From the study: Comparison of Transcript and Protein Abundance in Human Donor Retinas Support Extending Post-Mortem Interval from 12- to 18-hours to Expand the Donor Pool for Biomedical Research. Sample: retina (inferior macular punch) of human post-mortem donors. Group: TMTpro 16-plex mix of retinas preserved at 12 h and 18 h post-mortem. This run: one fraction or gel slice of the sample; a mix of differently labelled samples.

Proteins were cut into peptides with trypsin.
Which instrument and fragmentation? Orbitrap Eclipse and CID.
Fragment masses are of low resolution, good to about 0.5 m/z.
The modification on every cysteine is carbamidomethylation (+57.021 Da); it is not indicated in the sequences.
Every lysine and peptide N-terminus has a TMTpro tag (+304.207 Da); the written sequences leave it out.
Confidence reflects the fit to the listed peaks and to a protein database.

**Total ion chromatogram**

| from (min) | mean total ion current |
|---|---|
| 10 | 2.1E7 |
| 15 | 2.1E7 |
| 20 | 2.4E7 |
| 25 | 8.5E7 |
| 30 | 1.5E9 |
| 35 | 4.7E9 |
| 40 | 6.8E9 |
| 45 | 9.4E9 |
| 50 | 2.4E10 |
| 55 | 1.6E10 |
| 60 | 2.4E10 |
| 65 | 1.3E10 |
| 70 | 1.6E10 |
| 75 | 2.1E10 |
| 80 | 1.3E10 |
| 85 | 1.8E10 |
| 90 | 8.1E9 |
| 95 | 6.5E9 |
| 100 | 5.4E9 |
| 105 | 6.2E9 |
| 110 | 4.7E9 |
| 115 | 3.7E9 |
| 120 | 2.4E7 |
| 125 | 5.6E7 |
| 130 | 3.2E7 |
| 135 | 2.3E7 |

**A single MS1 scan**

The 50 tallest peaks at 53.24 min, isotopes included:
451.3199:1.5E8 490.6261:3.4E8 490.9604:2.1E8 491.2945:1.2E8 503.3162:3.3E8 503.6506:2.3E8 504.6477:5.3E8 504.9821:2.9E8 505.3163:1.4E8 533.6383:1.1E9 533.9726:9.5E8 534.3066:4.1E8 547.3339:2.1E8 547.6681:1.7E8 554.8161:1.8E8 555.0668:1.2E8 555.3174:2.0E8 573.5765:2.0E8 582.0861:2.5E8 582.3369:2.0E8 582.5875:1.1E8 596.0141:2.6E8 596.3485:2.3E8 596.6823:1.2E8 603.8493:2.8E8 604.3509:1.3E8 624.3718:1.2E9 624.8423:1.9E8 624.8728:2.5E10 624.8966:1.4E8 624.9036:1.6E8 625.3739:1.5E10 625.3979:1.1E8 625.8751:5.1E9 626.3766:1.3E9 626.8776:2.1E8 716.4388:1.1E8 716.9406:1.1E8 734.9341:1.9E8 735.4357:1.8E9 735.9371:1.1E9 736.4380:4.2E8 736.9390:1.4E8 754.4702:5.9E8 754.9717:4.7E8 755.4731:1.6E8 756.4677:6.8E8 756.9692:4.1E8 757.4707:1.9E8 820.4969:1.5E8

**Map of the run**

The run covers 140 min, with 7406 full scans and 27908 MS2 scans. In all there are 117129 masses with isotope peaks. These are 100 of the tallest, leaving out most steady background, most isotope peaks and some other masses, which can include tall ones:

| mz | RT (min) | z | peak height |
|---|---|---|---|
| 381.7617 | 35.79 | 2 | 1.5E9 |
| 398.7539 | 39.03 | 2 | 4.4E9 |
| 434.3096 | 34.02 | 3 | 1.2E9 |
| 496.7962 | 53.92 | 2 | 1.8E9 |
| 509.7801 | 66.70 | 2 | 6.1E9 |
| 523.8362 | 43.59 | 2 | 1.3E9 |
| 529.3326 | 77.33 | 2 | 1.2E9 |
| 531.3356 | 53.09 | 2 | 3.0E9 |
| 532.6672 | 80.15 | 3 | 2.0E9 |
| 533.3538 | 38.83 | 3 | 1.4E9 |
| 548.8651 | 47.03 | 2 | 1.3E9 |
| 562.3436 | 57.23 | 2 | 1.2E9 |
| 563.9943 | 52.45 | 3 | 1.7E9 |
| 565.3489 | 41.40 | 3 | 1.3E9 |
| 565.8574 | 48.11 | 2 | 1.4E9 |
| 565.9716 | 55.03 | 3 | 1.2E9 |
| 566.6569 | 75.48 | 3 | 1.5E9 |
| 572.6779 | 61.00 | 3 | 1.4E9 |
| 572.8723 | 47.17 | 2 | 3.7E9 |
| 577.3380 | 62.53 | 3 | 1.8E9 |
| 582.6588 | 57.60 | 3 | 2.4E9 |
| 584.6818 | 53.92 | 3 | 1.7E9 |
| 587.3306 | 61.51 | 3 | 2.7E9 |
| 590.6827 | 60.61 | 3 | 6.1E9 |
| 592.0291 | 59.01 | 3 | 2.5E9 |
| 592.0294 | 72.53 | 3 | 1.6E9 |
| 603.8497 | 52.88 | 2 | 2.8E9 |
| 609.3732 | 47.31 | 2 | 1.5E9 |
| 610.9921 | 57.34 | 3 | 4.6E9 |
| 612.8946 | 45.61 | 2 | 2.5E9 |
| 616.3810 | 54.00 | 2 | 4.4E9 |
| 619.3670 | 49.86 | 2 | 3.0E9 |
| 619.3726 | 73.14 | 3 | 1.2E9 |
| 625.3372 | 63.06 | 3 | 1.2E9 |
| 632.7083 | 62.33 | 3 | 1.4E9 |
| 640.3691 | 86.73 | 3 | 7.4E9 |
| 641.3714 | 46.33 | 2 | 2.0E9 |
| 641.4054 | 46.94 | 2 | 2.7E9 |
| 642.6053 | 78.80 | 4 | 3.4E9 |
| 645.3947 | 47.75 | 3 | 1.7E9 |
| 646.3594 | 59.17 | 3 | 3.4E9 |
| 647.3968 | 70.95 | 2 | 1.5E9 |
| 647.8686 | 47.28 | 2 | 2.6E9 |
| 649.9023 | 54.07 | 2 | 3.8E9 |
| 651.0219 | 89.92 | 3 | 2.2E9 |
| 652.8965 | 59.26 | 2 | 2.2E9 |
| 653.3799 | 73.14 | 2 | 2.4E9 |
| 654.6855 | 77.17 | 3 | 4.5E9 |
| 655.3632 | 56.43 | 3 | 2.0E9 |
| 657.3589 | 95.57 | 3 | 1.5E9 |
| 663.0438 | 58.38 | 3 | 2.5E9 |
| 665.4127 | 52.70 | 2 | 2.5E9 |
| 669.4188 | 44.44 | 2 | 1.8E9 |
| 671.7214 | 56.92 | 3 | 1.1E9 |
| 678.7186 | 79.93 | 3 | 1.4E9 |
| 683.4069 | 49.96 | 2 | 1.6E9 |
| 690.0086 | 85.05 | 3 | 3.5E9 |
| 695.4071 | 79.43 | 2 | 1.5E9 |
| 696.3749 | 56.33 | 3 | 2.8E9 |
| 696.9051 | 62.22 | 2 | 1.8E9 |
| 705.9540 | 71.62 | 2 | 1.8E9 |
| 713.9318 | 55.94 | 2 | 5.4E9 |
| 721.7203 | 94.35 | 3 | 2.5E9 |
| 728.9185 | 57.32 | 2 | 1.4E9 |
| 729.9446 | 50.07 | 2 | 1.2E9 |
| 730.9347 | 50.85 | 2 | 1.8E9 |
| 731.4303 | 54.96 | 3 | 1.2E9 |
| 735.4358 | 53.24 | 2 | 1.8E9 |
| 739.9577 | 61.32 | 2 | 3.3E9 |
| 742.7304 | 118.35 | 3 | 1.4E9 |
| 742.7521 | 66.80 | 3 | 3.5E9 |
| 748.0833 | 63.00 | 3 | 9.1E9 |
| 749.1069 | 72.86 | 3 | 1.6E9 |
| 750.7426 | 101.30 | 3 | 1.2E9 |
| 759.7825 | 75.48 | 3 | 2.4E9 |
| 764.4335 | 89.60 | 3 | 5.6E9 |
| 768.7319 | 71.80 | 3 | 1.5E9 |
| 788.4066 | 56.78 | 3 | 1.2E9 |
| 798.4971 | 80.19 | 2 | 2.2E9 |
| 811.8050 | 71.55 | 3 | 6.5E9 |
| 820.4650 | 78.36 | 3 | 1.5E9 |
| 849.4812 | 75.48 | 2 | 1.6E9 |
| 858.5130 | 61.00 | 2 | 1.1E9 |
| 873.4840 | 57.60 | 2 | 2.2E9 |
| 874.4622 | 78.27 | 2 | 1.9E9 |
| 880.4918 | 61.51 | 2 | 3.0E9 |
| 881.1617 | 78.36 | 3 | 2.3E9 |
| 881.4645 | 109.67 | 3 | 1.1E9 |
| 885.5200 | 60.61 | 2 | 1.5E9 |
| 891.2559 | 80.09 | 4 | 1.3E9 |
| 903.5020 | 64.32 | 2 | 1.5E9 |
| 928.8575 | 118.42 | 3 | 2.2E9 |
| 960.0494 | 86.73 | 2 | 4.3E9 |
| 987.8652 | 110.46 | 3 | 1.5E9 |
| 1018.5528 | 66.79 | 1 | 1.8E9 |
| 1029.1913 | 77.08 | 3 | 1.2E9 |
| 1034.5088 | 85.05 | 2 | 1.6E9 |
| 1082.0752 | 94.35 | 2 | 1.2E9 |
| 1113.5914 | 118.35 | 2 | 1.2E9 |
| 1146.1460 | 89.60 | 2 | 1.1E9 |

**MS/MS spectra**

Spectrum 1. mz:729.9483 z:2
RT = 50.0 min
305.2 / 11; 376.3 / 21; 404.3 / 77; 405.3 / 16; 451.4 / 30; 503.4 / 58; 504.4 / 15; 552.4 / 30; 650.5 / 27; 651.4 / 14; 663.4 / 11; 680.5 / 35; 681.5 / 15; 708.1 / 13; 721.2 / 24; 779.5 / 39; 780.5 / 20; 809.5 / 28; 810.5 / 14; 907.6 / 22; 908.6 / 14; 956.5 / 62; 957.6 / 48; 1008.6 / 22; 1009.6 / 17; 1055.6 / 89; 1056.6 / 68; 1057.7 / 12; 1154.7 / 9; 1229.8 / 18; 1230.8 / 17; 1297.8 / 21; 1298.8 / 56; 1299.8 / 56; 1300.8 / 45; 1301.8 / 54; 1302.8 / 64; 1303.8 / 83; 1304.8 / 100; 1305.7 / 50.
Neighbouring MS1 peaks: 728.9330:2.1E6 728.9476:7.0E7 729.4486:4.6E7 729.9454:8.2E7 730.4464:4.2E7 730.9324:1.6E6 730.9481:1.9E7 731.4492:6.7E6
Peptide call: VVFEQTK
Certainty: 0.99
Protein: Triosephosphate isomerase (TPI1, P60174)
Peaks accounted for:
305.2 / 11 (unknown); 376.3 / 21 (a(1)+); 404.3 / 77 (b(1)+); 405.3 / 16 (unknown); 451.4 / 30 (y(1)+); 503.4 / 58 (b(2)+); 504.4 / 15 (b(2)+ iso1); 552.4 / 30 (y(2)+); 650.5 / 27 (b(3)+); 651.4 / 14 (b(3)+ iso1); 663.4 / 11 (y(3)-NH3+); 680.5 / 35 (y(3)+); 681.5 / 15 (y(3)+ iso1); 708.1 / 13 (unknown); 721.2 / 24 (p-H2O++); 779.5 / 39 (b(4)+); 780.5 / 20 (b(4)+ iso1); 809.5 / 28 (y(4)+); 810.5 / 14 (y(4)+ iso1); 907.6 / 22 (b(5)+); 908.6 / 14 (b(5)+ iso1); 956.5 / 62 (y(5)+); 957.6 / 48 (y(5)+ iso1); 1008.6 / 22 (b(6)+); 1009.6 / 17 (b(6)+ iso1); 1055.6 / 89 (y(6)+); 1056.6 / 68 (y(6)+ iso1); 1057.7 / 12 (unknown); 1154.7 / 9 (unknown); 1229.8 / 18 (unknown); 1230.8 / 17 (unknown); 1297.8 / 21 (unknown); 1298.8 / 56 (unknown); 1299.8 / 56 (unknown); 1300.8 / 45 (unknown); 1301.8 / 54 (unknown); 1302.8 / 64 (unknown); 1303.8 / 83 (unknown); 1304.8 / 100 (unknown); 1305.7 / 50 (unknown).

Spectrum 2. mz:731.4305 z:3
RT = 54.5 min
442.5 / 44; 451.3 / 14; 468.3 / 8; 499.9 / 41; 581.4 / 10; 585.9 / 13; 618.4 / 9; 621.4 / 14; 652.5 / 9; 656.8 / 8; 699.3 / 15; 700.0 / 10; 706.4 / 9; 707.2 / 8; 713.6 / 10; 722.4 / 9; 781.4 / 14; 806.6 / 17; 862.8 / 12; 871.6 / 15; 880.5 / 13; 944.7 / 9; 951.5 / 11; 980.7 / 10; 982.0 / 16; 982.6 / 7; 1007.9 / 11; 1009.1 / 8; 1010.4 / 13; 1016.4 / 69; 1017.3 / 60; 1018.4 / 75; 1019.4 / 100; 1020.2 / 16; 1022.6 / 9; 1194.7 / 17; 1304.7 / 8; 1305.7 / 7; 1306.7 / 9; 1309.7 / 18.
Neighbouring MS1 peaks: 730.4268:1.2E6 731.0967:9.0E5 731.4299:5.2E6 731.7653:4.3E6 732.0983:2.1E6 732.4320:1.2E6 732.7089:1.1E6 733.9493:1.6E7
Peptide call: YLAEVAAGDDKK
Certainty: 0.99
Protein: 14-3-3 protein zeta/delta (YWHAZ, P63104)
Peaks accounted for:
442.5 / 44 (y(2)++); 451.3 / 14 (y(1)+); 468.3 / 8 (b(1)+); 499.9 / 41 (y(3)++); 581.4 / 10 (b(2)+); 585.9 / 13 (y(5)++); 618.4 / 9 (unknown); 621.4 / 14 (y(6)++); 652.5 / 9 (b(3)+); 656.8 / 8 (y(7)++); 699.3 / 15 (unknown); 700.0 / 10 (unknown); 706.4 / 9 (y(8)++); 707.2 / 8 (unknown); 713.6 / 10 (unknown); 722.4 / 9 (unknown); 781.4 / 14 (b(4)+); 806.6 / 17 (y(10)++); 862.8 / 12 (unknown); 871.6 / 15 (b(11)++); 880.5 / 13 (b(5)+); 944.7 / 9 (unknown); 951.5 / 11 (b(6)+); 980.7 / 10 (y(3)-H2O+); 982.0 / 16 (unknown); 982.6 / 7 (unknown); 1007.9 / 11 (unknown); 1009.1 / 8 (unknown); 1010.4 / 13 (unknown); 1016.4 / 69 (unknown); 1017.3 / 60 (unknown); 1018.4 / 75 (unknown); 1019.4 / 100 (unknown); 1020.2 / 16 (unknown); 1022.6 / 9 (b(7)+); 1194.7 / 17 (b(9)+); 1304.7 / 8 (unknown); 1305.7 / 7 (unknown); 1306.7 / 9 (unknown); 1309.7 / 18 (b(10)+).

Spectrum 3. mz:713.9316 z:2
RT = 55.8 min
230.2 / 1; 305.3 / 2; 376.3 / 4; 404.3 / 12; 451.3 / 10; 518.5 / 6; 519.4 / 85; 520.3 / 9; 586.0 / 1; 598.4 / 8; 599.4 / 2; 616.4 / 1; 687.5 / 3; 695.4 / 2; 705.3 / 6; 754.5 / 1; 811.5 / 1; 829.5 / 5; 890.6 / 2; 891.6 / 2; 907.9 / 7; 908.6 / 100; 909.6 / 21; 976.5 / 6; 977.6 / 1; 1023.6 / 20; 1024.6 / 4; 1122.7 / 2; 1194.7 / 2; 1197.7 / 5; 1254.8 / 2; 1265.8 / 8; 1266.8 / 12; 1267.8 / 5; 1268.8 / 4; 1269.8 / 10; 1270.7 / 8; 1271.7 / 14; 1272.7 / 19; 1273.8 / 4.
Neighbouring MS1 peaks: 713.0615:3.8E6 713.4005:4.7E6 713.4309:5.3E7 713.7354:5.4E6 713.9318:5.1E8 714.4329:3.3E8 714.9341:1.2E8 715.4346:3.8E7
Peptide call: VDPVNFK
Certainty: 0.98
Protein: Hemoglobin subunit alpha (HBA1, P69905) (or a close relative)
Peaks accounted for:
230.2 / 1 (unknown); 305.3 / 2 (unknown); 376.3 / 4 (a(1)+); 404.3 / 12 (b(1)+); 451.3 / 10 (y(1)+); 518.5 / 6 (unknown); 519.4 / 85 (b(2)+); 520.3 / 9 (b(2)+ iso1); 586.0 / 1 (unknown); 598.4 / 8 (unknown); 599.4 / 2 (unknown); 616.4 / 1 (b(3)+); 687.5 / 3 (a(4)+); 695.4 / 2 (y(3)-NH3+); 705.3 / 6 (unknown); 754.5 / 1 (unknown); 811.5 / 1 (unknown); 829.5 / 5 (b(5)+); 890.6 / 2 (unknown); 891.6 / 2 (y(5)-NH3+); 907.9 / 7 (unknown); 908.6 / 100 (y(5)+); 909.6 / 21 (y(5)+ iso1); 976.5 / 6 (b(6)+); 977.6 / 1 (b(6)+ iso1); 1023.6 / 20 (y(6)+); 1024.6 / 4 (y(6)+ iso1); 1122.7 / 2 (unknown); 1194.7 / 2 (unknown); 1197.7 / 5 (unknown); 1254.8 / 2 (unknown); 1265.8 / 8 (unknown); 1266.8 / 12 (unknown); 1267.8 / 5 (unknown); 1268.8 / 4 (unknown); 1269.8 / 10 (unknown); 1270.7 / 8 (unknown); 1271.7 / 14 (unknown); 1272.7 / 19 (unknown); 1273.8 / 4 (unknown).

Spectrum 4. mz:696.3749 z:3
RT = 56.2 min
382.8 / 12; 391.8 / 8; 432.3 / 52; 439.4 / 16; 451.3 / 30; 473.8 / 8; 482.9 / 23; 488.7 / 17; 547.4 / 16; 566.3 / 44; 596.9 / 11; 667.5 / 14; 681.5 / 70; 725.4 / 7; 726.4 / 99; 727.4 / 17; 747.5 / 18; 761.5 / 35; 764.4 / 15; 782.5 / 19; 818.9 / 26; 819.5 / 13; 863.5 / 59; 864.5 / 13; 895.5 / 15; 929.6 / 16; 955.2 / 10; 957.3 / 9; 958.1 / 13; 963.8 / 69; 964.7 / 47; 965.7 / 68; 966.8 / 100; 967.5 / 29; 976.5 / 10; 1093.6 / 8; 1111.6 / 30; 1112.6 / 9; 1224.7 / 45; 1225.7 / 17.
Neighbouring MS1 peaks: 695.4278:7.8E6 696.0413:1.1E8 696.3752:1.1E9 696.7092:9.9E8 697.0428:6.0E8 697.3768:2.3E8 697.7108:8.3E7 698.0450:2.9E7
Peptide call: GTFATLSELHCDK
Certainty: 0.99
Protein: Hemoglobin subunit beta (HBB, P68871) (or a close relative)
Peaks accounted for:
382.8 / 12 (unknown); 391.8 / 8 (b(5)++); 432.3 / 52 (y(4)++); 439.4 / 16 (b(6)-H2O++); 451.3 / 30 (y(1)+); 473.8 / 8 (unknown); 482.9 / 23 (b(7)-H2O++); 488.7 / 17 (y(5)++); 547.4 / 16 (b(8)-H2O++); 566.3 / 44 (y(2)+); 596.9 / 11 (y(7)++); 667.5 / 14 (unknown); 681.5 / 70 (b(10)++); 725.4 / 7 (unknown); 726.4 / 99 (y(3)+); 727.4 / 17 (y(3)+ iso1); 747.5 / 18 (unknown); 761.5 / 35 (b(11)++); 764.4 / 15 (b(5)-H2O+); 782.5 / 19 (b(5)+); 818.9 / 26 (b(12)++); 819.5 / 13 (unknown); 863.5 / 59 (y(4)+); 864.5 / 13 (y(4)+ iso1); 895.5 / 15 (b(6)+); 929.6 / 16 (unknown); 955.2 / 10 (unknown); 957.3 / 9 (unknown); 958.1 / 13 (unknown); 963.8 / 69 (unknown); 964.7 / 47 (unknown); 965.7 / 68 (unknown); 966.8 / 100 (unknown); 967.5 / 29 (unknown); 976.5 / 10 (y(5)+); 1093.6 / 8 (b(8)-H2O+); 1111.6 / 30 (b(8)+); 1112.6 / 9 (b(8)+ iso1); 1224.7 / 45 (b(9)+); 1225.7 / 17 (b(9)+ iso1).

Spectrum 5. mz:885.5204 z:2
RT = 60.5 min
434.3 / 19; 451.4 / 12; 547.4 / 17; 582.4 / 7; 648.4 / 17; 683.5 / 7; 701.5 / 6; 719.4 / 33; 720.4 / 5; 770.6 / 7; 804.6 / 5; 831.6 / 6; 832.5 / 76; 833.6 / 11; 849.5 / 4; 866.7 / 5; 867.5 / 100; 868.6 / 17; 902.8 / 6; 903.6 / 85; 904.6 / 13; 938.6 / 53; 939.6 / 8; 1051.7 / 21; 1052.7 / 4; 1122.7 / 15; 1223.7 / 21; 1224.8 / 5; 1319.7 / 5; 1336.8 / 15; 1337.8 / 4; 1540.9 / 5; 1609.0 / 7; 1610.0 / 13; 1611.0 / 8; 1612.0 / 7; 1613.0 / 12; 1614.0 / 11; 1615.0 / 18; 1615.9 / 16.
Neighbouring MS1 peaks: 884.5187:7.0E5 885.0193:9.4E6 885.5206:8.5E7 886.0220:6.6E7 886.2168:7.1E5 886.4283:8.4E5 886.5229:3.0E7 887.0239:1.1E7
Peptide call: EITALAPSTMK
Certainty: 0.99
Protein: Actin, cytoplasmic 2 (ACTG1, P63261) (or a close relative)
Peaks accounted for:
434.3 / 19 (b(1)+); 451.4 / 12 (y(1)+); 547.4 / 17 (b(2)+); 582.4 / 7 (y(2)+); 648.4 / 17 (b(3)+); 683.5 / 7 (y(3)+); 701.5 / 6 (b(4)-H2O+); 719.4 / 33 (b(4)+); 720.4 / 5 (b(4)+ iso1); 770.6 / 7 (y(4)+); 804.6 / 5 (a(5)+); 831.6 / 6 (unknown); 832.5 / 76 (b(5)+); 833.6 / 11 (b(5)+ iso1); 849.5 / 4 (y(5)-H2O+); 866.7 / 5 (unknown); 867.5 / 100 (y(5)+); 868.6 / 17 (y(5)+ iso1); 902.8 / 6 (unknown); 903.6 / 85 (b(6)+); 904.6 / 13 (b(6)+ iso1); 938.6 / 53 (y(6)+); 939.6 / 8 (y(6)+ iso1); 1051.7 / 21 (y(7)+); 1052.7 / 4 (y(7)+ iso1); 1122.7 / 15 (y(8)+); 1223.7 / 21 (y(9)+); 1224.8 / 5 (y(9)+ iso1); 1319.7 / 5 (b(10)+); 1336.8 / 15 (y(10)+); 1337.8 / 4 (y(10)+ iso1); 1540.9 / 5 (unknown); 1609.0 / 7 (unknown); 1610.0 / 13 (unknown); 1611.0 / 8 (unknown); 1612.0 / 7 (unknown); 1613.0 / 12 (unknown); 1614.0 / 11 (unknown); 1615.0 / 18 (unknown); 1615.9 / 16 (unknown).

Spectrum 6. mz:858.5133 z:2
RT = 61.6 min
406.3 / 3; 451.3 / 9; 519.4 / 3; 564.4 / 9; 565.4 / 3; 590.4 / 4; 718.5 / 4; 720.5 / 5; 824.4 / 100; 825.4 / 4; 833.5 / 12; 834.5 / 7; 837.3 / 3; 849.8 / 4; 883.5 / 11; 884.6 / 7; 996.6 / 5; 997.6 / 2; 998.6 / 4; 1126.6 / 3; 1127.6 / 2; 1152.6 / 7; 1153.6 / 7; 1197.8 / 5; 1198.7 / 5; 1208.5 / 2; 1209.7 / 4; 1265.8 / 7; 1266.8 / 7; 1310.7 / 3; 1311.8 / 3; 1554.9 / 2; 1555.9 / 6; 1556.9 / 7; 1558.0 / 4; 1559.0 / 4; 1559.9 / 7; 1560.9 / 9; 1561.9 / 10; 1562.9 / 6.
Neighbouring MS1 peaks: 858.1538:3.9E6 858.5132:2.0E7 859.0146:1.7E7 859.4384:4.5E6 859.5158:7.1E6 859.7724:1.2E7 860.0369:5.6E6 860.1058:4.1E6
Peptide call: TIAQDYGVLK
Certainty: 0.99
Protein: Peroxiredoxin-1 (PRDX1, Q06830)
Peaks accounted for:
406.3 / 3 (b(1)+); 451.3 / 9 (y(1)+); 519.4 / 3 (b(2)+); 564.4 / 9 (y(2)+); 565.4 / 3 (y(2)+ iso1); 590.4 / 4 (b(3)+); 718.5 / 4 (b(4)+); 720.5 / 5 (y(4)+); 824.4 / 100 (unknown); 825.4 / 4 (unknown); 833.5 / 12 (b(5)+); 834.5 / 7 (b(5)+ iso1); 837.3 / 3 (unknown); 849.8 / 4 (p-H2O++); 883.5 / 11 (y(5)+); 884.6 / 7 (y(5)+ iso1); 996.6 / 5 (b(6)+); 997.6 / 2 (b(6)+ iso1); 998.6 / 4 (y(6)+); 1126.6 / 3 (y(7)+); 1127.6 / 2 (y(7)+ iso1); 1152.6 / 7 (b(8)+); 1153.6 / 7 (unknown); 1197.8 / 5 (y(8)+); 1198.7 / 5 (unknown); 1208.5 / 2 (unknown); 1209.7 / 4 (unknown); 1265.8 / 7 (b(9)+); 1266.8 / 7 (unknown); 1310.7 / 3 (y(9)+); 1311.8 / 3 (y(9)+ iso1); 1554.9 / 2 (unknown); 1555.9 / 6 (unknown); 1556.9 / 7 (unknown); 1558.0 / 4 (unknown); 1559.0 / 4 (unknown); 1559.9 / 7 (unknown); 1560.9 / 9 (unknown); 1561.9 / 10 (unknown); 1562.9 / 6 (unknown).

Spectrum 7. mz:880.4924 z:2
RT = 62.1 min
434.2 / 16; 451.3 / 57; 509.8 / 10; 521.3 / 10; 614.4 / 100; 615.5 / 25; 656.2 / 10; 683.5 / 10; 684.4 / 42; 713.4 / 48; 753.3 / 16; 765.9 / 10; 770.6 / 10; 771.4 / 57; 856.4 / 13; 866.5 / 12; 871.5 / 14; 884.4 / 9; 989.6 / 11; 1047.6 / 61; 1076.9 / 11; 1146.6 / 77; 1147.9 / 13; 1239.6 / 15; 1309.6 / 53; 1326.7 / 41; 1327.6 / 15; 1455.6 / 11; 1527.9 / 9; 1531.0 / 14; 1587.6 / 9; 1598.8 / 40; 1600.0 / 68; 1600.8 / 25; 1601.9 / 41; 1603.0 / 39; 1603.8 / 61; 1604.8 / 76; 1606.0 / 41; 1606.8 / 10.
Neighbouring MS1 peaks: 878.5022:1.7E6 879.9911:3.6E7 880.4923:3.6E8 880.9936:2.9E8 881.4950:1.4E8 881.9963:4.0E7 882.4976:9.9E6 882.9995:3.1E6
Peptide call: ESYSIYVYK
Certainty: 0.99
Protein: Histone H2B type 2-E (H2BC21, Q16778) (or a close relative)
Peaks accounted for:
434.2 / 16 (b(1)+); 451.3 / 57 (y(1)+); 509.8 / 10 (unknown); 521.3 / 10 (b(2)+); 614.4 / 100 (y(2)+); 615.5 / 25 (y(2)+ iso1); 656.2 / 10 (a(3)+); 683.5 / 10 (unknown); 684.4 / 42 (b(3)+); 713.4 / 48 (y(3)+); 753.3 / 16 (b(4)-H2O+); 765.9 / 10 (unknown); 770.6 / 10 (unknown); 771.4 / 57 (b(4)+); 856.4 / 13 (unknown); 866.5 / 12 (b(5)-H2O+); 871.5 / 14 (p-H2O++); 884.4 / 9 (b(5)+); 989.6 / 11 (y(5)+); 1047.6 / 61 (b(6)+); 1076.9 / 11 (unknown); 1146.6 / 77 (b(7)+); 1147.9 / 13 (unknown); 1239.6 / 15 (y(7)+); 1309.6 / 53 (b(8)+); 1326.7 / 41 (y(8)+); 1327.6 / 15 (y(8)+ iso1); 1455.6 / 11 (unknown); 1527.9 / 9 (unknown); 1531.0 / 14 (unknown); 1587.6 / 9 (unknown); 1598.8 / 40 (unknown); 1600.0 / 68 (unknown); 1600.8 / 25 (unknown); 1601.9 / 41 (unknown); 1603.0 / 39 (unknown); 1603.8 / 61 (unknown); 1604.8 / 76 (unknown); 1606.0 / 41 (unknown); 1606.8 / 10 (unknown).

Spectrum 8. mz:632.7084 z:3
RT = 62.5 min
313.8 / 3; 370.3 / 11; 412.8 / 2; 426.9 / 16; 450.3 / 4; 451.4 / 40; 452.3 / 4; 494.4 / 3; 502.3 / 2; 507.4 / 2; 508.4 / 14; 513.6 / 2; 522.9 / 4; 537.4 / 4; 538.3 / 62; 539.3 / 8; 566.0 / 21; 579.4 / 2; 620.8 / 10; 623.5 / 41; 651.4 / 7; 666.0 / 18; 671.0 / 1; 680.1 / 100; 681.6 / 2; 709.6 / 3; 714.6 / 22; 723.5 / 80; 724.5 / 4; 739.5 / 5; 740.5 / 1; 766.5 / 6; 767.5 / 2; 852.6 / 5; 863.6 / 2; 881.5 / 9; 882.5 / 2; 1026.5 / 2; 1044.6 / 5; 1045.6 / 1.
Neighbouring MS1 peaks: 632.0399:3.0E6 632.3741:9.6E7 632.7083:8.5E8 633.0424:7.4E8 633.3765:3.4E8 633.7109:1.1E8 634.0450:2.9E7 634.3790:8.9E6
Peptide call: HALIIYDDLSK
Certainty: 0.99
Protein: ATP synthase F(1) complex subunit alpha, mitochondrial (ATP5F1A, P25705)
Peaks accounted for:
313.8 / 3 (b(3)++); 370.3 / 11 (b(4)++); 412.8 / 2 (unknown); 426.9 / 16 (b(5)++); 450.3 / 4 (unknown); 451.4 / 40 (y(1)+); 452.3 / 4 (y(1)+ iso1); 494.4 / 3 (unknown); 502.3 / 2 (unknown); 507.4 / 2 (unknown); 508.4 / 14 (b(6)++); 513.6 / 2 (unknown); 522.9 / 4 (y(6)++); 537.4 / 4 (unknown); 538.3 / 62 (y(2)+); 539.3 / 8 (y(2)+ iso1); 566.0 / 21 (b(7)++); 579.4 / 2 (y(7)++); 620.8 / 10 (unknown); 623.5 / 41 (b(8)++); 651.4 / 7 (y(3)+); 666.0 / 18 (unknown); 671.0 / 1 (unknown); 680.1 / 100 (b(9)++); 681.6 / 2 (unknown); 709.6 / 3 (unknown); 714.6 / 22 (b(10)-H2O++); 723.5 / 80 (b(10)++); 724.5 / 4 (unknown); 739.5 / 5 (b(4)+); 740.5 / 1 (b(4)+ iso1); 766.5 / 6 (y(4)+); 767.5 / 2 (y(4)+ iso1); 852.6 / 5 (b(5)+); 863.6 / 2 (unknown); 881.5 / 9 (y(5)+); 882.5 / 2 (y(5)+ iso1); 1026.5 / 2 (unknown); 1044.6 / 5 (y(6)+); 1045.6 / 1 (y(6)+ iso1).

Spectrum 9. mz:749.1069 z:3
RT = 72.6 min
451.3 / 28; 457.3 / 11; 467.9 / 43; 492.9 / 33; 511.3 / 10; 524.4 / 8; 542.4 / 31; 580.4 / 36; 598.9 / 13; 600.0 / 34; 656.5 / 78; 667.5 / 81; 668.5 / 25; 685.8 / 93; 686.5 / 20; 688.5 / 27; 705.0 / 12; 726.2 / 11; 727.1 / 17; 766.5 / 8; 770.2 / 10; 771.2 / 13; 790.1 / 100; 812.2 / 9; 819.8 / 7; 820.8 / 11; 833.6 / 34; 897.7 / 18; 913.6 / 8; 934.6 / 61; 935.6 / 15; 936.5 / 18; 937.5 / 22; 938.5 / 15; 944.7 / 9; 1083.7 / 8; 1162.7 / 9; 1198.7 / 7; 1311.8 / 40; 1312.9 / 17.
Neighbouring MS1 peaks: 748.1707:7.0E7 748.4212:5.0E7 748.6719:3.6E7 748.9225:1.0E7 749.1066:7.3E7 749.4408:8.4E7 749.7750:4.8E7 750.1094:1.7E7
Peptide call: GVNLPGAAVDLPAVSEK
Certainty: 0.99
Protein: Pyruvate kinase PKM (PKM, P14618)
Peaks accounted for:
451.3 / 28 (y(1)+); 457.3 / 11 (b(7)++); 467.9 / 43 (y(6)++); 492.9 / 33 (b(8)++); 511.3 / 10 (unknown); 524.4 / 8 (y(7)++); 542.4 / 31 (b(9)++); 580.4 / 36 (y(2)+); 598.9 / 13 (unknown); 600.0 / 34 (b(10)++); 656.5 / 78 (b(11)++); 667.5 / 81 (y(3)+); 668.5 / 25 (y(3)+ iso1); 685.8 / 93 (unknown); 686.5 / 20 (unknown); 688.5 / 27 (b(4)+); 705.0 / 12 (b(12)++); 726.2 / 11 (unknown); 727.1 / 17 (unknown); 766.5 / 8 (y(4)+); 770.2 / 10 (unknown); 771.2 / 13 (unknown); 790.1 / 100 (b(14)++); 812.2 / 9 (unknown); 819.8 / 7 (unknown); 820.8 / 11 (unknown); 833.6 / 34 (b(15)++); 897.7 / 18 (unknown); 913.6 / 8 (b(7)+); 934.6 / 61 (y(6)+); 935.6 / 15 (y(6)+ iso1); 936.5 / 18 (unknown); 937.5 / 22 (unknown); 938.5 / 15 (unknown); 944.7 / 9 (unknown); 1083.7 / 8 (b(9)+); 1162.7 / 9 (y(8)+); 1198.7 / 7 (b(10)+); 1311.8 / 40 (b(11)+); 1312.9 / 17 (b(11)+ iso1).

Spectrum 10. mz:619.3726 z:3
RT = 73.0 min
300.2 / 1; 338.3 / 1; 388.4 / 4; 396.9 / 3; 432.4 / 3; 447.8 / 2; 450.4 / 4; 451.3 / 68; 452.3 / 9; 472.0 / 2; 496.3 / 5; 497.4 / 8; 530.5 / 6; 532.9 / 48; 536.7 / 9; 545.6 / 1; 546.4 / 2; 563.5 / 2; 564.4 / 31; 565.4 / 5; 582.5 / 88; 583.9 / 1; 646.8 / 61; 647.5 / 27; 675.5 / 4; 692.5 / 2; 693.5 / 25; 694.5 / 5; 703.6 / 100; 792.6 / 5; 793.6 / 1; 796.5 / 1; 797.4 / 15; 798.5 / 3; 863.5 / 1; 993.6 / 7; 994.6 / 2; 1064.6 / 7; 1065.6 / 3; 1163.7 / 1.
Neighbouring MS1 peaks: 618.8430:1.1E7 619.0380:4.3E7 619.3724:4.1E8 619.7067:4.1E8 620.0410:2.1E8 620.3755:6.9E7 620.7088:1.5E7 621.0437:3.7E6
Peptide call: YSLEPVAVELK
Certainty: 0.99
Protein: Phosphoglycerate kinase 1 (PGK1, P00558)
Peaks accounted for:
300.2 / 1 (unknown); 338.3 / 1 (unknown); 388.4 / 4 (unknown); 396.9 / 3 (y(4)++); 432.4 / 3 (y(5)++); 447.8 / 2 (unknown); 450.4 / 4 (unknown); 451.3 / 68 (y(1)+); 452.3 / 9 (y(1)+ iso1); 472.0 / 2 (unknown); 496.3 / 5 (unknown); 497.4 / 8 (b(6)++); 530.5 / 6 (y(7)++); 532.9 / 48 (b(7)++); 536.7 / 9 (unknown); 545.6 / 1 (unknown); 546.4 / 2 (y(2)-H2O+); 563.5 / 2 (unknown); 564.4 / 31 (y(2)+); 565.4 / 5 (y(2)+ iso1); 582.5 / 88 (b(8)++); 583.9 / 1 (unknown); 646.8 / 61 (b(9)++); 647.5 / 27 (unknown); 675.5 / 4 (y(3)-H2O+); 692.5 / 2 (unknown); 693.5 / 25 (y(3)+); 694.5 / 5 (unknown); 703.6 / 100 (b(10)++); 792.6 / 5 (y(4)+); 793.6 / 1 (y(4)+ iso1); 796.5 / 1 (unknown); 797.4 / 15 (b(4)+); 798.5 / 3 (b(4)+ iso1); 863.5 / 1 (y(5)+); 993.6 / 7 (b(6)+); 994.6 / 2 (b(6)+ iso1); 1064.6 / 7 (b(7)+); 1065.6 / 3 (b(7)+ iso1); 1163.7 / 1 (b(8)+).

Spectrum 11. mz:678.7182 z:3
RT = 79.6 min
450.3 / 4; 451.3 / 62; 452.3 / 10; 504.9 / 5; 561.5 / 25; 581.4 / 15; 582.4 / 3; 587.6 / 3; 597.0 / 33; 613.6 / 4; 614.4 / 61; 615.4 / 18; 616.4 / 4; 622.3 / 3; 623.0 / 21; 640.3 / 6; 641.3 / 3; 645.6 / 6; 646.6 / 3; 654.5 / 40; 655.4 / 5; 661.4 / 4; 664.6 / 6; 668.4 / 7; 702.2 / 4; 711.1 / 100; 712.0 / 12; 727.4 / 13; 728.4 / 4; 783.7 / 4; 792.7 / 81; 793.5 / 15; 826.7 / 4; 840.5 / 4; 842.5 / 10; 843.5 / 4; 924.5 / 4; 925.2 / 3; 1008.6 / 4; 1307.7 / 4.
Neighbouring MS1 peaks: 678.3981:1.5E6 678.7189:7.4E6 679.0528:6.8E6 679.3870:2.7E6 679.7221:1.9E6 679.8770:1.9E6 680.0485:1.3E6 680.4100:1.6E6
Peptide call: YISPDQLADLYK
Certainty: 0.99
Protein: Alpha-enolase (ENO1, P06733)
Peaks accounted for:
450.3 / 4 (unknown); 451.3 / 62 (y(1)+); 452.3 / 10 (y(1)+ iso1); 504.9 / 5 (unknown); 561.5 / 25 (b(7)++); 581.4 / 15 (b(2)+); 582.4 / 3 (b(2)+ iso1); 587.6 / 3 (unknown); 597.0 / 33 (b(8)++); 613.6 / 4 (unknown); 614.4 / 61 (y(2)+); 615.4 / 18 (y(2)+ iso1); 616.4 / 4 (unknown); 622.3 / 3 (unknown); 623.0 / 21 (unknown); 640.3 / 6 (a(3)+); 641.3 / 3 (unknown); 645.6 / 6 (unknown); 646.6 / 3 (unknown); 654.5 / 40 (b(9)++); 655.4 / 5 (unknown); 661.4 / 4 (unknown); 664.6 / 6 (unknown); 668.4 / 7 (b(3)+); 702.2 / 4 (unknown); 711.1 / 100 (b(10)++); 712.0 / 12 (unknown); 727.4 / 13 (y(3)+ or y(10)++); 728.4 / 4 (unknown); 783.7 / 4 (unknown); 792.7 / 81 (b(11)++); 793.5 / 15 (unknown); 826.7 / 4 (unknown); 840.5 / 4 (unknown); 842.5 / 10 (y(4)+); 843.5 / 4 (y(4)+ iso1); 924.5 / 4 (unknown); 925.2 / 3 (unknown); 1008.6 / 4 (b(6)+); 1307.7 / 4 (b(9)+).

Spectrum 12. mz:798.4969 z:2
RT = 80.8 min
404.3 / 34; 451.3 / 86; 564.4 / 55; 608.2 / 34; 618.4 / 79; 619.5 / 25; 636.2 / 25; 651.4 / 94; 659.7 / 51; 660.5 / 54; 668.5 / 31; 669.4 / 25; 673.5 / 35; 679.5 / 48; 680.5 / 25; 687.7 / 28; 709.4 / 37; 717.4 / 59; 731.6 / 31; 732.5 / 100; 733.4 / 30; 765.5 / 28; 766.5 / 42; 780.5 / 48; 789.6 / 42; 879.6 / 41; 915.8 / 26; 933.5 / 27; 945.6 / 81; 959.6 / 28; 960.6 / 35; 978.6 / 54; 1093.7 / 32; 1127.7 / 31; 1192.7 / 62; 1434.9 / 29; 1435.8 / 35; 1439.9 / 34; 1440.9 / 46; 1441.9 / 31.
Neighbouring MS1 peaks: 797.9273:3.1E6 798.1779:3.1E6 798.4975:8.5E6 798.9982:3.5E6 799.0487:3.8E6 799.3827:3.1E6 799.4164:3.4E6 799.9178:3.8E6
Peptide call: VVDVLDSIK
Certainty: 0.99
Protein: Carbonic anhydrase 2 (CA2, P00918)
Peaks accounted for:
404.3 / 34 (b(1)+); 451.3 / 86 (y(1)+); 564.4 / 55 (y(2)+); 608.2 / 34 (unknown); 618.4 / 79 (b(3)+); 619.5 / 25 (b(3)+ iso1); 636.2 / 25 (unknown); 651.4 / 94 (y(3)+); 659.7 / 51 (unknown); 660.5 / 54 (unknown); 668.5 / 31 (unknown); 669.4 / 25 (unknown); 673.5 / 35 (unknown); 679.5 / 48 (unknown); 680.5 / 25 (unknown); 687.7 / 28 (unknown); 709.4 / 37 (unknown); 717.4 / 59 (b(4)+); 731.6 / 31 (unknown); 732.5 / 100 (unknown); 733.4 / 30 (unknown); 765.5 / 28 (unknown); 766.5 / 42 (y(4)+); 780.5 / 48 (unknown); 789.6 / 42 (p-H2O++); 879.6 / 41 (y(5)+); 915.8 / 26 (unknown); 933.5 / 27 (unknown); 945.6 / 81 (b(6)+); 959.6 / 28 (unknown); 960.6 / 35 (unknown); 978.6 / 54 (y(6)+); 1093.7 / 32 (y(7)+); 1127.7 / 31 (b(8)-H2O+); 1192.7 / 62 (y(8)+); 1434.9 / 29 (unknown); 1435.8 / 35 (unknown); 1439.9 / 34 (unknown); 1440.9 / 46 (unknown); 1441.9 / 31 (unknown).

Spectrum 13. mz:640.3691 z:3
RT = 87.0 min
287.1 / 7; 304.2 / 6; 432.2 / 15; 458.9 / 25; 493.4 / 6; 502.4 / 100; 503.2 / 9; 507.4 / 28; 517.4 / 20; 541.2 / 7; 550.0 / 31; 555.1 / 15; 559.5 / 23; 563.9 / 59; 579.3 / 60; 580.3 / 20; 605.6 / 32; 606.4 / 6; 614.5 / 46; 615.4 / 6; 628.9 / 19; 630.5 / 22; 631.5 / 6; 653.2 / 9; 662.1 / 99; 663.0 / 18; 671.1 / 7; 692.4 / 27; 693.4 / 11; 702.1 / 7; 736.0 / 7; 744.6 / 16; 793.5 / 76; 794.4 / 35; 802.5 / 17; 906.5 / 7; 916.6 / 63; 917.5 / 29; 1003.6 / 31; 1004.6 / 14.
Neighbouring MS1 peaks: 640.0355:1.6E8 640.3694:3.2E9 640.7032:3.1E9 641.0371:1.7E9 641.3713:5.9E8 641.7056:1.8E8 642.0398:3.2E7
Peptide call: LVIN(+0.98)GNPITIFQER
Certainty: 0.90
Protein: Glyceraldehyde-3-phosphate dehydrogenase (GAPDH, P04406)
Peaks accounted for:
287.1 / 7 (y(2)-NH3+); 304.2 / 6 (y(2)+); 432.2 / 15 (y(3)+); 458.9 / 25 (b(6)++); 493.4 / 6 (y(8)-H2O++); 502.4 / 100 (y(8)++); 503.2 / 9 (unknown); 507.4 / 28 (b(7)++); 517.4 / 20 (b(2)+); 541.2 / 7 (unknown); 550.0 / 31 (unknown); 555.1 / 15 (b(8)-H2O++); 559.5 / 23 (y(9)++); 563.9 / 59 (b(8)++); 579.3 / 60 (y(4)+); 580.3 / 20 (y(4)+ iso1); 605.6 / 32 (b(9)-H2O++); 606.4 / 6 (unknown); 614.5 / 46 (b(9)++); 615.4 / 6 (unknown); 628.9 / 19 (unknown); 630.5 / 22 (b(3)+); 631.5 / 6 (b(3)+ iso1); 653.2 / 9 (unknown); 662.1 / 99 (b(10)-H2O++); 663.0 / 18 (unknown); 671.1 / 7 (b(10)++); 692.4 / 27 (y(5)+); 693.4 / 11 (y(5)+ iso1); 702.1 / 7 (y(12)++); 736.0 / 7 (unknown); 744.6 / 16 (b(11)++); 793.5 / 76 (y(6)+); 794.4 / 35 (y(6)+ iso1); 802.5 / 17 (b(5)+); 906.5 / 7 (y(7)+); 916.6 / 63 (b(6)+); 917.5 / 29 (b(6)+ iso1); 1003.6 / 31 (y(8)+); 1004.6 / 14 (y(8)+ iso1).

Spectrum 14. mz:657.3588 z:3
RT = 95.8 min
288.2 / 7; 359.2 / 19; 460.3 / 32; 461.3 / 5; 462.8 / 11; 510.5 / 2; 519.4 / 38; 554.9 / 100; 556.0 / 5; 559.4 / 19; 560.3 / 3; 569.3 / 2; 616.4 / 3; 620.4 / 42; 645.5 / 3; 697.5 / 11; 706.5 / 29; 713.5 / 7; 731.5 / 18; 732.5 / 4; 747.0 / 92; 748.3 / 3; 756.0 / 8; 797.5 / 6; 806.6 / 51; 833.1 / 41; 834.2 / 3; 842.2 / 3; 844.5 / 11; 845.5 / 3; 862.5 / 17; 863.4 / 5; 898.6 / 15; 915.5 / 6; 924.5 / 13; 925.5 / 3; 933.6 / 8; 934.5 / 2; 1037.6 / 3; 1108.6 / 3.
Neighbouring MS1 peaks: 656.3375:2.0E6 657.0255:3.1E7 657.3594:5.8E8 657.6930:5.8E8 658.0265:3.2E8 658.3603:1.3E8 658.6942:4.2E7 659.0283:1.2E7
Peptide call: YTPEEIAMATVTALR
Certainty: 0.99
Protein: Fructose-bisphosphate aldolase C (ALDOC, P09972)
Peaks accounted for:
288.2 / 7 (y(2)+); 359.2 / 19 (y(3)+); 460.3 / 32 (y(4)+); 461.3 / 5 (y(4)+ iso1); 462.8 / 11 (b(5)++); 510.5 / 2 (unknown); 519.4 / 38 (b(6)++); 554.9 / 100 (b(7)++); 556.0 / 5 (unknown); 559.4 / 19 (y(5)+); 560.3 / 3 (y(5)+ iso1); 569.3 / 2 (b(2)+); 616.4 / 3 (unknown); 620.4 / 42 (b(8)++); 645.5 / 3 (unknown); 697.5 / 11 (b(10)-H2O++); 706.5 / 29 (b(10)++); 713.5 / 7 (y(7)-H2O+); 731.5 / 18 (y(7)+); 732.5 / 4 (y(7)+ iso1); 747.0 / 92 (b(11)-H2O++); 748.3 / 3 (unknown); 756.0 / 8 (b(11)++); 797.5 / 6 (b(12)-H2O++); 806.6 / 51 (b(12)++); 833.1 / 41 (b(13)-H2O++); 834.2 / 3 (unknown); 842.2 / 3 (b(13)++); 844.5 / 11 (y(8)-H2O+); 845.5 / 3 (y(8)-H2O+ iso1); 862.5 / 17 (y(8)+); 863.4 / 5 (y(8)+ iso1); 898.6 / 15 (b(14)++); 915.5 / 6 (y(9)-H2O+); 924.5 / 13 (b(5)+); 925.5 / 3 (b(5)+ iso1); 933.6 / 8 (y(9)+); 934.5 / 2 (y(9)+ iso1); 1037.6 / 3 (b(6)+); 1108.6 / 3 (b(7)+).

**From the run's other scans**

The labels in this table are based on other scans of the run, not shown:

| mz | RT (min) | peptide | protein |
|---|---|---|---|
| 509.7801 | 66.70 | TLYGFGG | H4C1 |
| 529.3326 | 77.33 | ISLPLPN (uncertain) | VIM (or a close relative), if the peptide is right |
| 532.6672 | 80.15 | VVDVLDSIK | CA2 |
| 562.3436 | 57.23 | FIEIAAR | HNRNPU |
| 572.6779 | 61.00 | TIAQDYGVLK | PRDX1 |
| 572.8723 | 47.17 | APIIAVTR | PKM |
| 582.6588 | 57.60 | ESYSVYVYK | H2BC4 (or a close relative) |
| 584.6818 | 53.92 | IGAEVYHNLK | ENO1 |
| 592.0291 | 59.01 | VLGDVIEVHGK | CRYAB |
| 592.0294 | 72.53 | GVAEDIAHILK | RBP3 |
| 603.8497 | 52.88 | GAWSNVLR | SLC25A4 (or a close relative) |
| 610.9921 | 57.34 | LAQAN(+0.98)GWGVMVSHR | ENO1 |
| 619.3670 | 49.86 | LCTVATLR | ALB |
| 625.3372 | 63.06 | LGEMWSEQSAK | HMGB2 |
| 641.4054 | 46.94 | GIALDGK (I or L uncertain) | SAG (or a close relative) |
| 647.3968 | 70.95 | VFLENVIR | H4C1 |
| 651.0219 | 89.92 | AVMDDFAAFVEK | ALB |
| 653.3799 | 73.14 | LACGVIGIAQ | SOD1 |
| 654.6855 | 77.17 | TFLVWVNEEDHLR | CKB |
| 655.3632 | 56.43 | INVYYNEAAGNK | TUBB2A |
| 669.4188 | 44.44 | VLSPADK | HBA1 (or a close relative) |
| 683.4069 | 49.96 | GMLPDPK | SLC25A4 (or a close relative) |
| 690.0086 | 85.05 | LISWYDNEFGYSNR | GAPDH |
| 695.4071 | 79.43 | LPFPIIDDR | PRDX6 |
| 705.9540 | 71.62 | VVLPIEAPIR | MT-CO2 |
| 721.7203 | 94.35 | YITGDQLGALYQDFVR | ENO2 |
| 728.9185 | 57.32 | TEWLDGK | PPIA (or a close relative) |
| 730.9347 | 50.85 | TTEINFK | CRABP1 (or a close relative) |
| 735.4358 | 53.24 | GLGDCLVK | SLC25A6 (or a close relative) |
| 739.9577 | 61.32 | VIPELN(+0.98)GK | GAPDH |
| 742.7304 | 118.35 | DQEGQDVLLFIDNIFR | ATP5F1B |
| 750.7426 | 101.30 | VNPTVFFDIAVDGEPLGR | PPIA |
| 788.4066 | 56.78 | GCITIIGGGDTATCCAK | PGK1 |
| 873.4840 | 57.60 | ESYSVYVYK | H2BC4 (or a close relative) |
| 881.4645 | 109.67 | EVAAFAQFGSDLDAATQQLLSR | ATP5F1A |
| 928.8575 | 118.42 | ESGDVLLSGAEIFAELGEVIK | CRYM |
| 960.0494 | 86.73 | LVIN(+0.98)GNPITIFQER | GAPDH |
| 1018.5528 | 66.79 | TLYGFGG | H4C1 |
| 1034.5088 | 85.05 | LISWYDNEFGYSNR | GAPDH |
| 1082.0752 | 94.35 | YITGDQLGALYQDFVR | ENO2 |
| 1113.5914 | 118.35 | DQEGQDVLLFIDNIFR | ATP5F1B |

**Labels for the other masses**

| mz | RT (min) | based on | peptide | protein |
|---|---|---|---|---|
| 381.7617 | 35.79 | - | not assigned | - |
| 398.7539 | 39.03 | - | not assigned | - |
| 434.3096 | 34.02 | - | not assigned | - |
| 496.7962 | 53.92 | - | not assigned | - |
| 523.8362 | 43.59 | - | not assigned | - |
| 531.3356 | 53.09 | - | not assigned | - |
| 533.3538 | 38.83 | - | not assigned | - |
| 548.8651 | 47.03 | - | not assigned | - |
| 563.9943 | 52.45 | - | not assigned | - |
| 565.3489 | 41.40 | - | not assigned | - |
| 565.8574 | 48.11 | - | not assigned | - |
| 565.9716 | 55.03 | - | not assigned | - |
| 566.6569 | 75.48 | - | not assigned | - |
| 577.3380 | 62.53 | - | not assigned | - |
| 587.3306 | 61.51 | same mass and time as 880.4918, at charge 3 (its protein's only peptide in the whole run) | ESYSIYVYK | H2BC21 (or a close relative) (rests on one peptide) |
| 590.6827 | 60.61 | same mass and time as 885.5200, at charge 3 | EITALAPSTMK | ACTG1 (or a close relative) |
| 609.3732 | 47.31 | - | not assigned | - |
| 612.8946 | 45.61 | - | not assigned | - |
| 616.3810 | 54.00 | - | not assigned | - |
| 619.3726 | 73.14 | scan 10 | YSLEPVAVELK | PGK1 |
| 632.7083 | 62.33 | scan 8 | HALIIYDDLSK | ATP5F1A |
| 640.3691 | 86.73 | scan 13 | LVIN(+0.98)GNPITIFQER | GAPDH |
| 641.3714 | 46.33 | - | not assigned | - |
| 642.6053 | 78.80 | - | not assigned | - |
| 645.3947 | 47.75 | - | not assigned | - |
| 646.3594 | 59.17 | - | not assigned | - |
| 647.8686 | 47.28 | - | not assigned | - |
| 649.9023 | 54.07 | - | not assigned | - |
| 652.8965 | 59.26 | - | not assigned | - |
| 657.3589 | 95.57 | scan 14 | YTPEEIAMATVTALR | ALDOC |
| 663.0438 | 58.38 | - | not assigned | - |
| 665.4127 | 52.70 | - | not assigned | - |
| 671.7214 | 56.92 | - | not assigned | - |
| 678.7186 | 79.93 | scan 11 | YISPDQLADLYK | ENO1 |
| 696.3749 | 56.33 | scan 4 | GTFATLSELHCDK | HBB (or a close relative) |
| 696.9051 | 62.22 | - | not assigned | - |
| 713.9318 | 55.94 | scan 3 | VDPVNFK | HBA1 (or a close relative) |
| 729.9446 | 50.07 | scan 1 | VVFEQTK | TPI1 |
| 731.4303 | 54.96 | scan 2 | YLAEVAAGDDKK | YWHAZ |
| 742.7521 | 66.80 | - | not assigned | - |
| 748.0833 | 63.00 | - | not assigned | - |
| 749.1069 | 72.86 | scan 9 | GVNLPGAAVDLPAVSEK | PKM |
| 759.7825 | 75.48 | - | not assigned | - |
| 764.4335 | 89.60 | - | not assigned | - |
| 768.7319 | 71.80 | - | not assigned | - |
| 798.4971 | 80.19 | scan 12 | VVDVLDSIK | CA2 |
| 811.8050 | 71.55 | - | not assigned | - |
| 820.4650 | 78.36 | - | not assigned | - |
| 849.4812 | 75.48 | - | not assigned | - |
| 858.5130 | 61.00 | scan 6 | TIAQDYGVLK | PRDX1 |
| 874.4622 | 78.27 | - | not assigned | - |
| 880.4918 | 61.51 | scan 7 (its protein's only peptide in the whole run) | ESYSIYVYK | H2BC21 (or a close relative) (rests on one peptide) |
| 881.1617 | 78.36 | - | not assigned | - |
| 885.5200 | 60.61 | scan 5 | EITALAPSTMK | ACTG1 (or a close relative) |
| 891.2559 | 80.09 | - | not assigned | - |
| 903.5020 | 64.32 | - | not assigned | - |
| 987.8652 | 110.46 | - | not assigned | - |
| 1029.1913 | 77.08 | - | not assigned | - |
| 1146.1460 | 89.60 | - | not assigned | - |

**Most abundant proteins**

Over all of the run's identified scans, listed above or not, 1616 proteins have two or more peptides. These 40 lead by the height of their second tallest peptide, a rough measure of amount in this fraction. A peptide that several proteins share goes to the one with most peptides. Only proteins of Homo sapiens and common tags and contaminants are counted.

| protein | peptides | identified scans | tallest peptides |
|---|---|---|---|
| Tubulin alpha-1A chain (TUBA1A, Q71U36) (or a close relative) | 33 | 70 | 7.5E9 4.4E9 2.5E9 |
| Pyruvate kinase PKM (PKM, P14618) | 21 | 68 | 3.9E9 3.7E9 1.6E9 |
| Glyceraldehyde-3-phosphate dehydrogenase (GAPDH, P04406) | 29 | 76 | 7.4E9 3.5E9 3.3E9 |
| Histone H2AX (H2AX, P16104) | 5 | 12 | 2.5E10 3.4E9 5.0E7 |
| Albumin (ALB, P02768) | 20 | 45 | 3.0E9 2.2E9 8.4E8 |
| Hemoglobin subunit alpha (HBA1, P69905) | 7 | 8 | 5.4E9 1.8E9 5.3E7 |
| Alpha-enolase (ENO1, P06733) | 22 | 154 | 4.6E9 1.7E9 1.4E9 |
| Histone H2B type 1-C/E/F/G/I (H2BC4, P62807) (or a close relative) | 11 | 34 | 2.2E9 1.6E9 2.1E8 |
| ADP/ATP translocase 1 (SLC25A4, P12235) | 14 | 16 | 2.8E9 1.6E9 8.3E8 |
| Histone H4 (H4C1, P62805) | 7 | 13 | 6.1E9 1.5E9 1.3E8 |
| Vimentin (VIM, P08670) | 15 | 45 | 1.8E9 1.2E9 5.4E8 |
| Phosphoglycerate kinase 1 (PGK1, P00558) | 16 | 33 | 1.2E9 1.2E9 6.4E8 |
| Peptidyl-prolyl cis-trans isomerase A (PPIA, P62937) | 5 | 20 | 1.4E9 1.2E9 1.9E8 |
| ATP synthase F(1) complex subunit beta, mitochondrial (ATP5F1B, P06576) | 11 | 18 | 1.4E9 1.2E9 6.9E8 |
| Creatine kinase B-type (CKB, P12277) | 16 | 86 | 4.5E9 1.1E9 7.7E8 |
| ATP synthase F(1) complex subunit alpha, mitochondrial (ATP5F1A, P25705) | 16 | 32 | 1.4E9 1.1E9 1.1E9 |
| Dihydropyrimidinase-related protein 2 (DPYSL2, Q16555) | 3 | 18 | 1.4E9 1.1E9 1.5E8 |
| 14-3-3 protein zeta/delta (YWHAZ, P63104) | 8 | 11 | 1.2E9 1.1E9 1.9E8 |
| Cellular retinoic acid-binding protein 1 (CRABP1, P29762) | 6 | 7 | 1.8E9 8.0E8 5.4E7 |
| S-arrestin (SAG, P10523) | 23 | 35 | 2.7E9 7.9E8 4.3E8 |
| Tubulin beta-4B chain (TUBB4B, P68371) | 20 | 37 | 8.1E8 7.8E8 6.2E8 |
| Alpha-crystallin A chain (CRYAA, P02489) | 7 | 13 | 8.8E8 6.3E8 1.4E8 |
| Heat shock cognate 71 kDa protein (HSPA8, P11142) | 19 | 40 | 1.1E9 6.1E8 4.3E8 |
| Keratin, type II cytoskeletal 1 (KRT1, P04264), a common contaminant | 9 | 10 | 1.1E9 6.1E8 2.3E7 |
| Band 4.1-like protein 2 (EPB41L2, O43491) | 11 | 13 | 1.0E9 5.9E8 2.6E8 |
| Interphotoreceptor matrix proteoglycan 1 (IMPG1, Q17R60) | 9 | 18 | 8.2E8 5.7E8 3.3E8 |
| Phosducin (PDC, P20941) | 5 | 6 | 6.6E8 5.7E8 2.6E8 |
| Retinol-binding protein 3 (RBP3, P10745) | 41 | 53 | 1.6E9 5.6E8 4.0E8 |
| Fructose-bisphosphate aldolase A (ALDOA, P04075) | 11 | 21 | 1.2E9 4.9E8 4.5E8 |
| Glutamine synthetase (GLUL, P15104) | 6 | 13 | 8.5E8 4.9E8 1.1E8 |
| Retinaldehyde-binding protein 1 (RLBP1, P12271) | 7 | 23 | 6.7E8 4.8E8 4.6E8 |
| Sodium/potassium-transporting ATPase subunit alpha-3 (ATP1A3, P13637) | 19 | 36 | 9.6E8 4.7E8 3.2E8 |
| Malate dehydrogenase, mitochondrial (MDH2, P40926) | 6 | 6 | 5.8E8 4.4E8 1.3E8 |
| Heterogeneous nuclear ribonucleoprotein U (HNRNPU, Q00839) | 17 | 19 | 1.2E9 4.3E8 1.8E8 |
| Serotransferrin (TF, P02787) | 11 | 13 | 5.5E8 4.3E8 1.2E8 |
| Triosephosphate isomerase (TPI1, P60174) | 9 | 18 | 1.2E9 4.2E8 2.0E8 |
| Actin, cytoplasmic 2 (ACTG1, P63261) (or a close relative) | 10 | 54 | 1.5E9 4.0E8 3.5E8 |
| Lactoylglutathione lyase (GLO1, Q04760) | 6 | 8 | 5.1E8 3.9E8 1.8E8 |
| Superoxide dismutase [Cu-Zn] (SOD1, P00441) | 3 | 4 | 2.4E9 3.8E8 6.0E7 |
| Tubulin beta-2A chain (TUBB2A, Q13885) | 4 | 7 | 2.0E9 3.7E8 8.1E7 |